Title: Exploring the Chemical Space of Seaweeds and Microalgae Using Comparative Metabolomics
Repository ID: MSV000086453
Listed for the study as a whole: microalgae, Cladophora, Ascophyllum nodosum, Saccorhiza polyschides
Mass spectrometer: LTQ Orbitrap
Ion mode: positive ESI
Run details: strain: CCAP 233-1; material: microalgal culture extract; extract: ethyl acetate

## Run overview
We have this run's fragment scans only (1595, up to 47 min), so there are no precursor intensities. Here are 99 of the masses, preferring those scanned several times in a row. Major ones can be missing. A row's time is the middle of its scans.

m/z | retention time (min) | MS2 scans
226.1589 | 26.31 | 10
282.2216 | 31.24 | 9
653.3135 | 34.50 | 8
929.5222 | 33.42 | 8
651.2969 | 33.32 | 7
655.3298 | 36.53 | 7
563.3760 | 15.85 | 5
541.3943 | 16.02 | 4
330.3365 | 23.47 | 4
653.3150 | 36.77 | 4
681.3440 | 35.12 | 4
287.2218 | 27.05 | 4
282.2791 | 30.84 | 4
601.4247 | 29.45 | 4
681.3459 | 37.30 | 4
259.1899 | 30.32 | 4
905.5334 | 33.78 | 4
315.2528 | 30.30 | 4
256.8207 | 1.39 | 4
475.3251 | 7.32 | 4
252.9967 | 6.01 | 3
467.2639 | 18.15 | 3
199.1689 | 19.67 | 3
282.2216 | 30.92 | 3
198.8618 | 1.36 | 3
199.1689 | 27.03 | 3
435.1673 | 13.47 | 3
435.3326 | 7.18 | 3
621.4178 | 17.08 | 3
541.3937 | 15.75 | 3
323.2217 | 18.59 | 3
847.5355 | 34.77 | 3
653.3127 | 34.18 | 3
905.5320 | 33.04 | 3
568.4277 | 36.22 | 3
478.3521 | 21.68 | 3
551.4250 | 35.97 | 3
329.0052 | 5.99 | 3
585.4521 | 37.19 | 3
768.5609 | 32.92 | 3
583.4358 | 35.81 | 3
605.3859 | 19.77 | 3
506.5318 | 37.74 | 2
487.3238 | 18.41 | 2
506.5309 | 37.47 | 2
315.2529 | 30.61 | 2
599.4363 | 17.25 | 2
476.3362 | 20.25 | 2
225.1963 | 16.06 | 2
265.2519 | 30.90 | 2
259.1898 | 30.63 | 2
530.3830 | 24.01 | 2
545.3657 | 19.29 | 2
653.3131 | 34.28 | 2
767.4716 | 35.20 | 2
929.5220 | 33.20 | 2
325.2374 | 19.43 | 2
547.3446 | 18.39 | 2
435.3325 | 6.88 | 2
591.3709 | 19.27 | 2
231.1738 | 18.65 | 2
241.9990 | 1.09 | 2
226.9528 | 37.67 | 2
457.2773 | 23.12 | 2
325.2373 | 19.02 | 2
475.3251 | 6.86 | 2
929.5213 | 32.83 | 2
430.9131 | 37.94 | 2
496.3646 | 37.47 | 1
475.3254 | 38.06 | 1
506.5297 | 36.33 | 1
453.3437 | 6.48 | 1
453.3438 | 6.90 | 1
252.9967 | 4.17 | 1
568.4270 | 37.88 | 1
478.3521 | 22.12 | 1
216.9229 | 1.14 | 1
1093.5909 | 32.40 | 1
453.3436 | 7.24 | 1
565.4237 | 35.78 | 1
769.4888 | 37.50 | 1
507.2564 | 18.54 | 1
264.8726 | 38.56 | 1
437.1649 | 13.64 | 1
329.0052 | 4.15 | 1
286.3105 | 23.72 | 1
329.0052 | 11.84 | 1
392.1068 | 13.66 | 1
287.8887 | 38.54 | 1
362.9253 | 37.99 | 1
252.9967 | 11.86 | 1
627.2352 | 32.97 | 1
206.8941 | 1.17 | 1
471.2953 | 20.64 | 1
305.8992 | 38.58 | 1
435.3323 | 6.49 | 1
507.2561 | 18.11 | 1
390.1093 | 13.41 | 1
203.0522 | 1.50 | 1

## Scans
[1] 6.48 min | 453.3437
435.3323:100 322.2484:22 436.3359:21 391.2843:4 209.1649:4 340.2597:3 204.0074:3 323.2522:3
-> Tentatively O=C1CCCCCNC(=O)CCCCCNC(=O)CCCCCNC(=O)CCCCCN1 (C24H44N4O4, [M+H]+). Confidence 0.64. Likely class: Lactams.
Peak assignments:
435.3323 = C24H43N4O3+
322.2484 = C18H32N3O2+
209.1649 = C12H21N2O+
Chance of each structure for C24H44N4O4 [M+H]+:
O=C1CCCCCNC(=O)CCCCCNC(=O)CCCCCNC(=O)CCCCCN1, p=64%
other, p=36%

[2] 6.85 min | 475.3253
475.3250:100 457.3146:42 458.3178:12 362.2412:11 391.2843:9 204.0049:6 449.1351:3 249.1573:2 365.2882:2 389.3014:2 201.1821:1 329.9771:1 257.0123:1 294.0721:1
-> Ion C24H44N4NaO4+, likely [M+Na]+ of C24H44N4O4; structure open. Confidence 0.87.
Peak assignments:
475.3250 = C24H44N4NaO4+ precursor
457.3146 = C24H42N4NaO3+
365.2882 = C18H38N4NaO2+
362.2412 = C18H33N3NaO3+
249.1573 = C12H22N2NaO2+
Chance of each structure for C24H44N4O4 [M+Na]+:
O=C1CCCCCNC(=O)CCCCCNC(=O)CCCCCNC(=O)CCCCCN1, p=25%
CC(C)CC1NC(=O)C(CC(C)C)NC(=O)C(CC(C)C)NC(=O)C(CC(C)C)NC1=O, p=16%
O=C1CCCCC(=O)NCCCCCCNC(=O)CCCCC(=O)NCCCCCCN1, p=4%
other, p=55%

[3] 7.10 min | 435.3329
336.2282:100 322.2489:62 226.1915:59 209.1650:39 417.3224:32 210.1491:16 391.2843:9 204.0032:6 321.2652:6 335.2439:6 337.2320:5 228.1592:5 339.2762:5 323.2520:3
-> C24H43N4O3+ fits the precursor's mass; [M+H]+ of C24H42N4O3. Structure not assigned.
Peak assignments:
417.3224 = C24H41N4O2+
339.2762 = C18H35N4O2+
336.2282 = C18H30N3O3+
335.2439 = C18H31N4O2+
322.2489 = C18H32N3O2+
321.2652 = C18H33N4O+
228.1592 = C12H22NO3+
226.1915 = C12H24N3O+
210.1491 = C12H20NO2+
209.1650 = C12H21N2O+

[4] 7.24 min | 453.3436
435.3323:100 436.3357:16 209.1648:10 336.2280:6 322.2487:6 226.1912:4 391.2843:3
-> Tentatively O=C1CCCCC(=O)NCCCCCCNC(=O)CCCCC(=O)NCCCCCCN1 (C24H44N4O4, [M+H]+). Confidence 0.64. Likely class: Lactams.
Peak assignments:
435.3323 = C24H43N4O3+
336.2280 = C18H30N3O3+
322.2487 = C18H32N3O2+
209.1648 = C12H21N2O+
Chance of each structure for C24H44N4O4 [M+H]+:
O=C1CCCCC(=O)NCCCCCCNC(=O)CCCCC(=O)NCCCCCCN1, p=64%
O=C1CCCCCNC(=O)CCCCCNC(=O)CCCCCNC(=O)CCCCCN1, p=8%
other, p=28%

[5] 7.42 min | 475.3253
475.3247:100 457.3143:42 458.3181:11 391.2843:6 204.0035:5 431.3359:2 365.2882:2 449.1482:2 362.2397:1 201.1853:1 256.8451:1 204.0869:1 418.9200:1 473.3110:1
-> Comes out with scan 4, and together they fit one molecule, C24H44N4O4, as [M+H]+ there and [M+Na]+ here. So this ion is probably C24H44N4NaO4+.
Peak assignments:
475.3247 = C24H44N4NaO4+ precursor
457.3143 = C24H42N4NaO3+
431.3359 = C23H44N4NaO2+
Chance of each structure for C24H44N4O4 [M+Na]+:
O=C1CCCCCNC(=O)CCCCCNC(=O)CCCCCNC(=O)CCCCCN1, p=25%
CC(C)CC1NC(=O)C(CC(C)C)NC(=O)C(CC(C)C)NC(=O)C(CC(C)C)NC1=O, p=16%
O=C1CCCCC(=O)NCCCCCCNC(=O)CCCCC(=O)NCCCCCCN1, p=4%
other, p=55%

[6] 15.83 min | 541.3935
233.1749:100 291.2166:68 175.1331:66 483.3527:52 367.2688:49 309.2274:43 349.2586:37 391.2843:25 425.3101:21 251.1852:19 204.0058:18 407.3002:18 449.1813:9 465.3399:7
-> [M+H]+ of C27H56O10, probably PPG (9), CC(O)COC(C)COC(C)COC(C)COC(C)COC(C)COC(C)COC(C)COC(C)CO. Confidence 0.73.
Peak assignments:
483.3527 = C24H51O9+
425.3101 = C21H45O8+
407.3002 = C21H43O7+
367.2688 = C18H39O7+
349.2586 = C18H37O6+
309.2274 = C15H33O6+
291.2166 = C15H31O5+
251.1852 = C12H27O5+
233.1749 = C12H25O4+
175.1331 = C9H19O3+
Chance of each structure for C27H56O10 [M+H]+:
PPG (9), CC(O)COC(C)COC(C)COC(C)COC(C)COC(C)COC(C)COC(C)COC(C)CO, p=73%
other, p=27%

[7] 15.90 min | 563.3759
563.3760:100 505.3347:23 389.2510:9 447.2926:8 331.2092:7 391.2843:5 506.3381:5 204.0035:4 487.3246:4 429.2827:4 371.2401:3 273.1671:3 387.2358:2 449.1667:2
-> Tentatively PPG (9), CC(O)COC(C)COC(C)COC(C)COC(C)COC(C)COC(C)COC(C)COC(C)CO or a related isomer (C27H56O10, [M+Na]+). Confidence 0.60.
Peak assignments:
563.3760 = C27H56NaO10+ precursor
505.3347 = C24H50NaO9+
487.3246 = C24H48NaO8+
447.2926 = C21H44NaO8+
429.2827 = C21H42NaO7+
391.2843 = C24H39O4+
389.2510 = C18H38NaO7+
387.2358 = C18H36NaO7+
371.2401 = C18H36NaO6+
331.2092 = C15H32NaO6+
273.1671 = C12H26NaO5+
Chance of each structure for C27H56O10 [M+Na]+:
PPG (9), CC(O)COC(C)COC(C)COC(C)COC(C)COC(C)COC(C)COC(C)COC(C)CO, p=48%
other, p=52%

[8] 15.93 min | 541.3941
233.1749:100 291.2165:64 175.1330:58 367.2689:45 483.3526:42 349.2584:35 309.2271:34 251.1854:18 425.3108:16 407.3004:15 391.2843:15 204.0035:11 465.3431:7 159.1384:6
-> [M+H]+ of C27H56O10, probably PPG (9), CC(O)COC(C)COC(C)COC(C)COC(C)COC(C)COC(C)COC(C)COC(C)CO. Confidence 0.74.
Peak assignments:
483.3526 = C24H51O9+
465.3431 = C24H49O8+
425.3108 = C21H45O8+
407.3004 = C21H43O7+
367.2689 = C18H39O7+
349.2584 = C18H37O6+
309.2271 = C15H33O6+
291.2165 = C15H31O5+
251.1854 = C12H27O5+
233.1749 = C12H25O4+
175.1330 = C9H19O3+
159.1384 = C9H19O2+
Chance of each structure for C27H56O10 [M+H]+:
PPG (9), CC(O)COC(C)COC(C)COC(C)COC(C)COC(C)COC(C)COC(C)COC(C)CO, p=74%
other, p=26%

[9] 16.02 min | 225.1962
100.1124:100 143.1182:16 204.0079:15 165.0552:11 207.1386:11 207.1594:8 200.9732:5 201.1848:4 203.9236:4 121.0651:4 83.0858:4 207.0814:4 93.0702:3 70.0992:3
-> [M+H]+ of C13H24N2O, probably Dicyclohexylurea, O=C(NC1CCCCC1)NC1CCCCC1. Confidence 0.77.
Peak assignments:
143.1182 = C7H15N2O+ from *NC(=O)NC1CCCCC1
100.1124 = C6H14N+ from *NC1CCCCC1
Chance of each structure for C13H24N2O [M+H]+:
Dicyclohexylurea, O=C(NC1CCCCC1)NC1CCCCC1, p=77%
other, p=23%

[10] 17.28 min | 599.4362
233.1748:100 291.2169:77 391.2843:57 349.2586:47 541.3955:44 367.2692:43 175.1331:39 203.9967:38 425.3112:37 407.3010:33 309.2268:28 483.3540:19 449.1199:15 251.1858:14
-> Tentatively PPG (10), CC(O)COC(C)COC(C)COC(C)COC(C)COC(C)COC(C)COC(C)COC(C)COC(C)CO (C30H62O11, [M+H]+). Confidence 0.67. Likely class: Organooxygen compounds.
Peak assignments:
541.3955 = C27H57O10+
483.3540 = C24H51O9+
425.3112 = C21H45O8+
407.3010 = C21H43O7+
367.2692 = C18H39O7+
349.2586 = C18H37O6+
309.2268 = C15H33O6+
291.2169 = C15H31O5+
251.1858 = C12H27O5+
233.1748 = C12H25O4+
175.1331 = C9H19O3+
Chance of each structure for C30H62O11 [M+H]+:
PPG (10), CC(O)COC(C)COC(C)COC(C)COC(C)COC(C)COC(C)COC(C)COC(C)COC(C)CO, p=67%
other, p=33%

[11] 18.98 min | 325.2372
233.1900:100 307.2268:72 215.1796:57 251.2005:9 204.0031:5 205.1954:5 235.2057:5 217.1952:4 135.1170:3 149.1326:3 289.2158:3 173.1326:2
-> Ion C19H33O4+, likely [M+H]+ of C19H32O4; structure open. Confidence 0.82.
Peak assignments:
307.2268 = C19H31O3+
251.2005 = C16H27O2+
235.2057 = C16H27O+
233.1900 = C16H25O+
215.1796 = C16H23+
205.1954 = C15H25+

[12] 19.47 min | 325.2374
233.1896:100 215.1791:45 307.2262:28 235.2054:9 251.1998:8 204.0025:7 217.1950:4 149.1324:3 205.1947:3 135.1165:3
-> Ion C19H33O4+, likely [M+H]+ of C19H32O4; structure open. Confidence 0.82.
Peak assignments:
307.2262 = C19H31O3+
251.1998 = C16H27O2+
235.2054 = C16H27O+
233.1896 = C16H25O+
215.1791 = C16H23+

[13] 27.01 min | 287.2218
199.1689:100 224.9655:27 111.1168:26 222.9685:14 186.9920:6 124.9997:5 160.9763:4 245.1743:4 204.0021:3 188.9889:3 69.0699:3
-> Ion C16H31O4+, likely [M+H]+ of C16H30O4; structure open. Confidence 1.00.
Peak assignments:
199.1689 = C12H23O2+
111.1168 = C8H15+
Chance of each structure for C16H30O4 [M+H]+:
2,2,4-Trimethyl-1,3-pentadienol diisobutyrate, CC(C)C(=O)OCC(C)(C)C(OC(=O)C(C)C)C(C)C, p=19%
CCCOC(=O)C(C)(C)CCC(C)(C)C(=O)OCCC (in silico), p=4%
dipropyl 2-(2-methylpropyl)-2-propan-2-ylpropanedioate, CCCOC(=O)C(CC(C)C)(C(=O)OCCC)C(C)C, p=3%
other, p=74%

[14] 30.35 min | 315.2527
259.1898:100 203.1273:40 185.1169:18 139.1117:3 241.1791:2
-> [M+H]+ of C18H34O4, probably Dibutyl sebacate, CCCCOC(=O)CCCCCCCCC(=O)OCCCC. Confidence 0.87.
Peak assignments:
259.1898 = C14H27O4+ from *OC(=O)CCCCCCCCC(=O)OCCCC
203.1273 = C10H19O4+
185.1169 = C10H17O3+
Chance of each structure for C18H34O4 [M+H]+:
Dibutyl sebacate, CCCCOC(=O)CCCCCCCCC(=O)OCCCC, p=87%
other, p=13%

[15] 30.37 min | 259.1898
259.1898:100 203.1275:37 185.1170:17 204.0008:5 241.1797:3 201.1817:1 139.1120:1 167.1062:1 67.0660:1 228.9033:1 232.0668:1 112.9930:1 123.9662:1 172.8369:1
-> Ion C14H27O4+, likely [M+H]+ of C14H26O4; structure open. A better scan would help confirm this. Confidence 0.79.
Peak assignments:
259.1898 = C14H27O4+ precursor
241.1797 = C14H25O3+
203.1275 = C10H19O4+
185.1170 = C10H17O3+
Chance of each structure for C14H26O4 [M+H]+:
dibutyladipate, CCCCOC(=O)CCCCC(=O)OCCCC, p=8%
Diisobutyl adipate, CC(C)COC(=O)CCCCC(=O)OCC(C)C, p=4%
10-butoxy-10-oxodecanoic acid, CCCCOC(=O)CCCCCCCCC(=O)O (in silico), p=3%
other, p=85%

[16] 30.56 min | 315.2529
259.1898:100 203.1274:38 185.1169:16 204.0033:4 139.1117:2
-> [M+H]+ of C18H34O4, probably Dibutyl sebacate, CCCCOC(=O)CCCCCCCCC(=O)OCCCC. Confidence 0.87. Likely class: Fatty Acyls.
Peak assignments:
259.1898 = C14H27O4+ from *OC(=O)CCCCCCCCC(=O)OCCCC
203.1274 = C10H19O4+
185.1169 = C10H17O3+
Chance of each structure for C18H34O4 [M+H]+:
Dibutyl sebacate, CCCCOC(=O)CCCCCCCCC(=O)OCCCC, p=87%
other, p=13%

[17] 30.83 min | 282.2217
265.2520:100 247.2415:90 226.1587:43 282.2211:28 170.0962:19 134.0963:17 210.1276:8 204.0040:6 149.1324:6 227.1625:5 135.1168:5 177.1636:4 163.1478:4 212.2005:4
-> Ion C20H28N+, likely [M+H]+ of C20H27N; structure open. Much of the strong signal is not assigned to this ion.

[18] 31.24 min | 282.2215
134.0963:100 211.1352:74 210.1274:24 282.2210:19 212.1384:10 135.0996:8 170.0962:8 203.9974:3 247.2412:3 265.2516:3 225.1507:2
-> Ion C20H28N+, likely [M+H]+ of C20H27N; structure open. Confidence 0.99. Likely class: Benzene and substituted derivatives.
Peak assignments:
282.2210 = C20H28N+ precursor
211.1352 = C15H17N+•
210.1274 = C15H16N+
170.0962 = C12H12N+
134.0963 = C9H12N+
Chance of each structure for C20H27N [M+H]+:
N-phenyl-4-(2,4,4-trimethylpentan-2-yl)aniline, CC(C)(C)CC(C)(C)c1ccc(Nc2ccccc2)cc1, p=32%
DBDPA, CC(C)(C)c1ccc(Nc2ccc(C(C)(C)C)cc2)cc1, p=4%
other, p=64%

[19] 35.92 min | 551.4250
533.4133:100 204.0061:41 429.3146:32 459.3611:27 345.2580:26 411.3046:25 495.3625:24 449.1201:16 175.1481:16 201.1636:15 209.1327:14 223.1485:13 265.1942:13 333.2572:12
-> Ion C40H55O+, likely [M+H]+ of C40H54O; structure open. Confidence 0.86. Likely class: Prenol lipids.
Peak assignments:
533.4133 = C40H53+
495.3625 = C36H47O+
459.3611 = C33H47O+
429.3146 = C31H41O+
411.3046 = C31H39+
345.2580 = C26H33+
333.2572 = C25H33+
265.1942 = C20H25+
223.1485 = C17H19+
209.1327 = C16H17+
201.1636 = C15H21+
175.1481 = C13H19+

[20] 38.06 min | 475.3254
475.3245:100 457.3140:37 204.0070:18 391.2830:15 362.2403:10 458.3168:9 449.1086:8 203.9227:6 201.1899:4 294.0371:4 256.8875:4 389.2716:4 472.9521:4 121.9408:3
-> Ion C24H44N4NaO4+, likely [M+Na]+ of C24H44N4O4; structure open. A better scan would help confirm this. Confidence 0.83.
Peak assignments:
475.3245 = C24H44N4NaO4+ precursor
457.3140 = C24H42N4NaO3+
362.2403 = C18H33N3NaO3+
Chance of each structure for C24H44N4O4 [M+Na]+:
O=C1CCCCCNC(=O)CCCCCNC(=O)CCCCCNC(=O)CCCCCN1, p=20%
CC(C)CC1NC(=O)C(CC(C)C)NC(=O)C(CC(C)C)NC(=O)C(CC(C)C)NC1=O, p=13%
O=C1CCCCC(=O)NCCCCCCNC(=O)CCCCC(=O)NCCCCCCN1, p=3%
other, p=64%

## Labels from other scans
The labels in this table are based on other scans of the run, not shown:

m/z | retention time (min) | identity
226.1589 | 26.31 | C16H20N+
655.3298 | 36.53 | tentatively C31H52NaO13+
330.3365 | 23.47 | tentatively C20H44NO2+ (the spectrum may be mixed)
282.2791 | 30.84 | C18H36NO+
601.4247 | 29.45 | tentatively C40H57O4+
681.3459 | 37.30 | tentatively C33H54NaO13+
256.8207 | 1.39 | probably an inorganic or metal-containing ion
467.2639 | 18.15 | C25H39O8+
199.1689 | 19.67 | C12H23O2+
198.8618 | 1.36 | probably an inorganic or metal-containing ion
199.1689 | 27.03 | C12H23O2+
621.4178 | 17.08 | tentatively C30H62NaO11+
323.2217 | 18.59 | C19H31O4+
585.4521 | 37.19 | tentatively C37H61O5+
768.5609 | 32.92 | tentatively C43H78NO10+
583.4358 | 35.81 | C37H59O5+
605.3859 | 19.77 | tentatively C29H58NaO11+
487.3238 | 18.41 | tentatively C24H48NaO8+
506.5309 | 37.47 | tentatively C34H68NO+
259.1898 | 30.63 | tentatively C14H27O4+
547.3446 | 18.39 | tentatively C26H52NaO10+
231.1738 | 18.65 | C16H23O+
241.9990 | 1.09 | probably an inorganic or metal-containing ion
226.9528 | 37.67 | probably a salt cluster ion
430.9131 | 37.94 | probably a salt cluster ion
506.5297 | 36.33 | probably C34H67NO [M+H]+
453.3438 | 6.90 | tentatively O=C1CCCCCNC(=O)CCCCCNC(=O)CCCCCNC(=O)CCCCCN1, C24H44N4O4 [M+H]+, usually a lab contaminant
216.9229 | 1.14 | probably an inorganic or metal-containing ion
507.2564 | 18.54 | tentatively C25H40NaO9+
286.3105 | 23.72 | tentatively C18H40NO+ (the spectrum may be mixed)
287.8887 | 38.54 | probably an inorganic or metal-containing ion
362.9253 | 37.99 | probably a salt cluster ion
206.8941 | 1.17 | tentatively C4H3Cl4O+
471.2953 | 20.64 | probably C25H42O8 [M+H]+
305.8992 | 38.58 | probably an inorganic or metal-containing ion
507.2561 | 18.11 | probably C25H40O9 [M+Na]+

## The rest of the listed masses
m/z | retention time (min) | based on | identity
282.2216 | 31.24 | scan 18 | probably C20H27N [M+H]+
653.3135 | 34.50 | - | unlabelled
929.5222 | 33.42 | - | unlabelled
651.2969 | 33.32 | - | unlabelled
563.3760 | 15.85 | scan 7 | tentatively PPG (9) or an isomer, C27H56O10 [M+Na]+, usually a lab contaminant
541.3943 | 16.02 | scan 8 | likely PPG (9), C27H56O10 [M+H]+, usually a lab contaminant
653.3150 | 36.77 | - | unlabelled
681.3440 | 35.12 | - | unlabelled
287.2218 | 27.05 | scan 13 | probably C16H30O4 [M+H]+
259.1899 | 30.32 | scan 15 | probably C14H26O4 [M+H]+
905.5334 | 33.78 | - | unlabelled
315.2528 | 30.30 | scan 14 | likely Dibutyl sebacate, C18H34O4 [M+H]+, usually a lab contaminant
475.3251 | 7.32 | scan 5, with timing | probably [M+Na]+ of the molecule that gives 453.3436 (tentatively O=C1CCCCC(=O)NCCCCCCNC(=O)CCCCC(=O)NCCCCCCN1), usually a lab contaminant
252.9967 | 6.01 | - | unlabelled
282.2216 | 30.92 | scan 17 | probably C20H27N [M+H]+ (the spectrum may be mixed)
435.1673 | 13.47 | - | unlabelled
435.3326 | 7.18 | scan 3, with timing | probably [M+H-H2O]+ of the molecule that gives 453.3436 (tentatively O=C1CCCCC(=O)NCCCCCCNC(=O)CCCCC(=O)NCCCCCCN1), usually a lab contaminant
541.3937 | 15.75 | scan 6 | likely PPG (9), C27H56O10 [M+H]+, usually a lab contaminant
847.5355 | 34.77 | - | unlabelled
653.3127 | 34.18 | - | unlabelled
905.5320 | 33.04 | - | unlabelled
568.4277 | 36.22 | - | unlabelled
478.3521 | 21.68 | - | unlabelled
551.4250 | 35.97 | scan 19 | probably C40H54O [M+H]+
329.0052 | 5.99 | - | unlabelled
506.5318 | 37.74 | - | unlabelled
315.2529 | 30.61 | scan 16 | likely Dibutyl sebacate, C18H34O4 [M+H]+, usually a lab contaminant
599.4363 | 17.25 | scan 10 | tentatively PPG (10), C30H62O11 [M+H]+, usually a lab contaminant
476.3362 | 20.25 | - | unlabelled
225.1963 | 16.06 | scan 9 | likely Dicyclohexylurea, C13H24N2O [M+H]+, usually a lab contaminant
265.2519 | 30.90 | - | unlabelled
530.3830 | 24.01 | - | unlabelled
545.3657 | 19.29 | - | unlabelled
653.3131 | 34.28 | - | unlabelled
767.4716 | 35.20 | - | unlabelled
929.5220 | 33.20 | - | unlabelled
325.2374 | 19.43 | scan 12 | probably C19H32O4 [M+H]+
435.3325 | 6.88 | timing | probably [M+H-H2O]+ of the molecule that gives 453.3438 (tentatively O=C1CCCCCNC(=O)CCCCCNC(=O)CCCCCNC(=O)CCCCCN1), usually a lab contaminant
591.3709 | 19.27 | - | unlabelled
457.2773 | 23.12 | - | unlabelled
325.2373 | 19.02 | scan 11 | probably C19H32O4 [M+H]+
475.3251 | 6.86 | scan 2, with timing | probably [M+Na]+ of the molecule that gives 453.3438 (tentatively O=C1CCCCCNC(=O)CCCCCNC(=O)CCCCCNC(=O)CCCCCN1), usually a lab contaminant
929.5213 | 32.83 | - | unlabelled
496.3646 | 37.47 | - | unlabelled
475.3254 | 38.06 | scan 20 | probably C24H44N4O4 [M+Na]+
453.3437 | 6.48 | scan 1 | tentatively O=C1CCCCCNC(=O)CCCCCNC(=O)CCCCCNC(=O)CCCCCN1, C24H44N4O4 [M+H]+, usually a lab contaminant
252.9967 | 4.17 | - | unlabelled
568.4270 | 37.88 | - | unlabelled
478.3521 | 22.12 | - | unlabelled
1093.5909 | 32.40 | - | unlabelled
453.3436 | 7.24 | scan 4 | tentatively O=C1CCCCC(=O)NCCCCCCNC(=O)CCCCC(=O)NCCCCCCN1, C24H44N4O4 [M+H]+, usually a lab contaminant
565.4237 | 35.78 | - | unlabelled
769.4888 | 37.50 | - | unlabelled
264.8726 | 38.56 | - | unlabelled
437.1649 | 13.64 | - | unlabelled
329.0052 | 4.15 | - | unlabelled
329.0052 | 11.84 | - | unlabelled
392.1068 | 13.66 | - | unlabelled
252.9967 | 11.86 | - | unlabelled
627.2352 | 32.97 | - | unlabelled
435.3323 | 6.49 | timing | probably [M+H-H2O]+ of the molecule that gives 453.3437 (tentatively O=C1CCCCCNC(=O)CCCCCNC(=O)CCCCCNC(=O)CCCCCN1), usually a lab contaminant
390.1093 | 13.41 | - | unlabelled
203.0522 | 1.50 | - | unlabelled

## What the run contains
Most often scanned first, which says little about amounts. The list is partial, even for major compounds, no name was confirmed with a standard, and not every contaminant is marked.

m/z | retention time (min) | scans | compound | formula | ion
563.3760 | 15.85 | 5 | tentatively PPG (9) or an isomer, usually a lab contaminant | C27H56O10 | [M+Na]+
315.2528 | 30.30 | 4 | likely Dibutyl sebacate, usually a lab contaminant | C18H34O4 | [M+H]+
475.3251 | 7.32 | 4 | tentatively O=C1CCCCC(=O)NCCCCCCNC(=O)CCCCC(=O)NCCCCCCN1, usually a lab contaminant | C24H44N4O4 | probably [M+Na]+
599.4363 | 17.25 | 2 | tentatively PPG (10), usually a lab contaminant | C30H62O11 | [M+H]+
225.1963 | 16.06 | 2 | likely Dicyclohexylurea, usually a lab contaminant | C13H24N2O | [M+H]+
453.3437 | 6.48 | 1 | tentatively O=C1CCCCCNC(=O)CCCCCNC(=O)CCCCCNC(=O)CCCCCN1, usually a lab contaminant | C24H44N4O4 | [M+H]+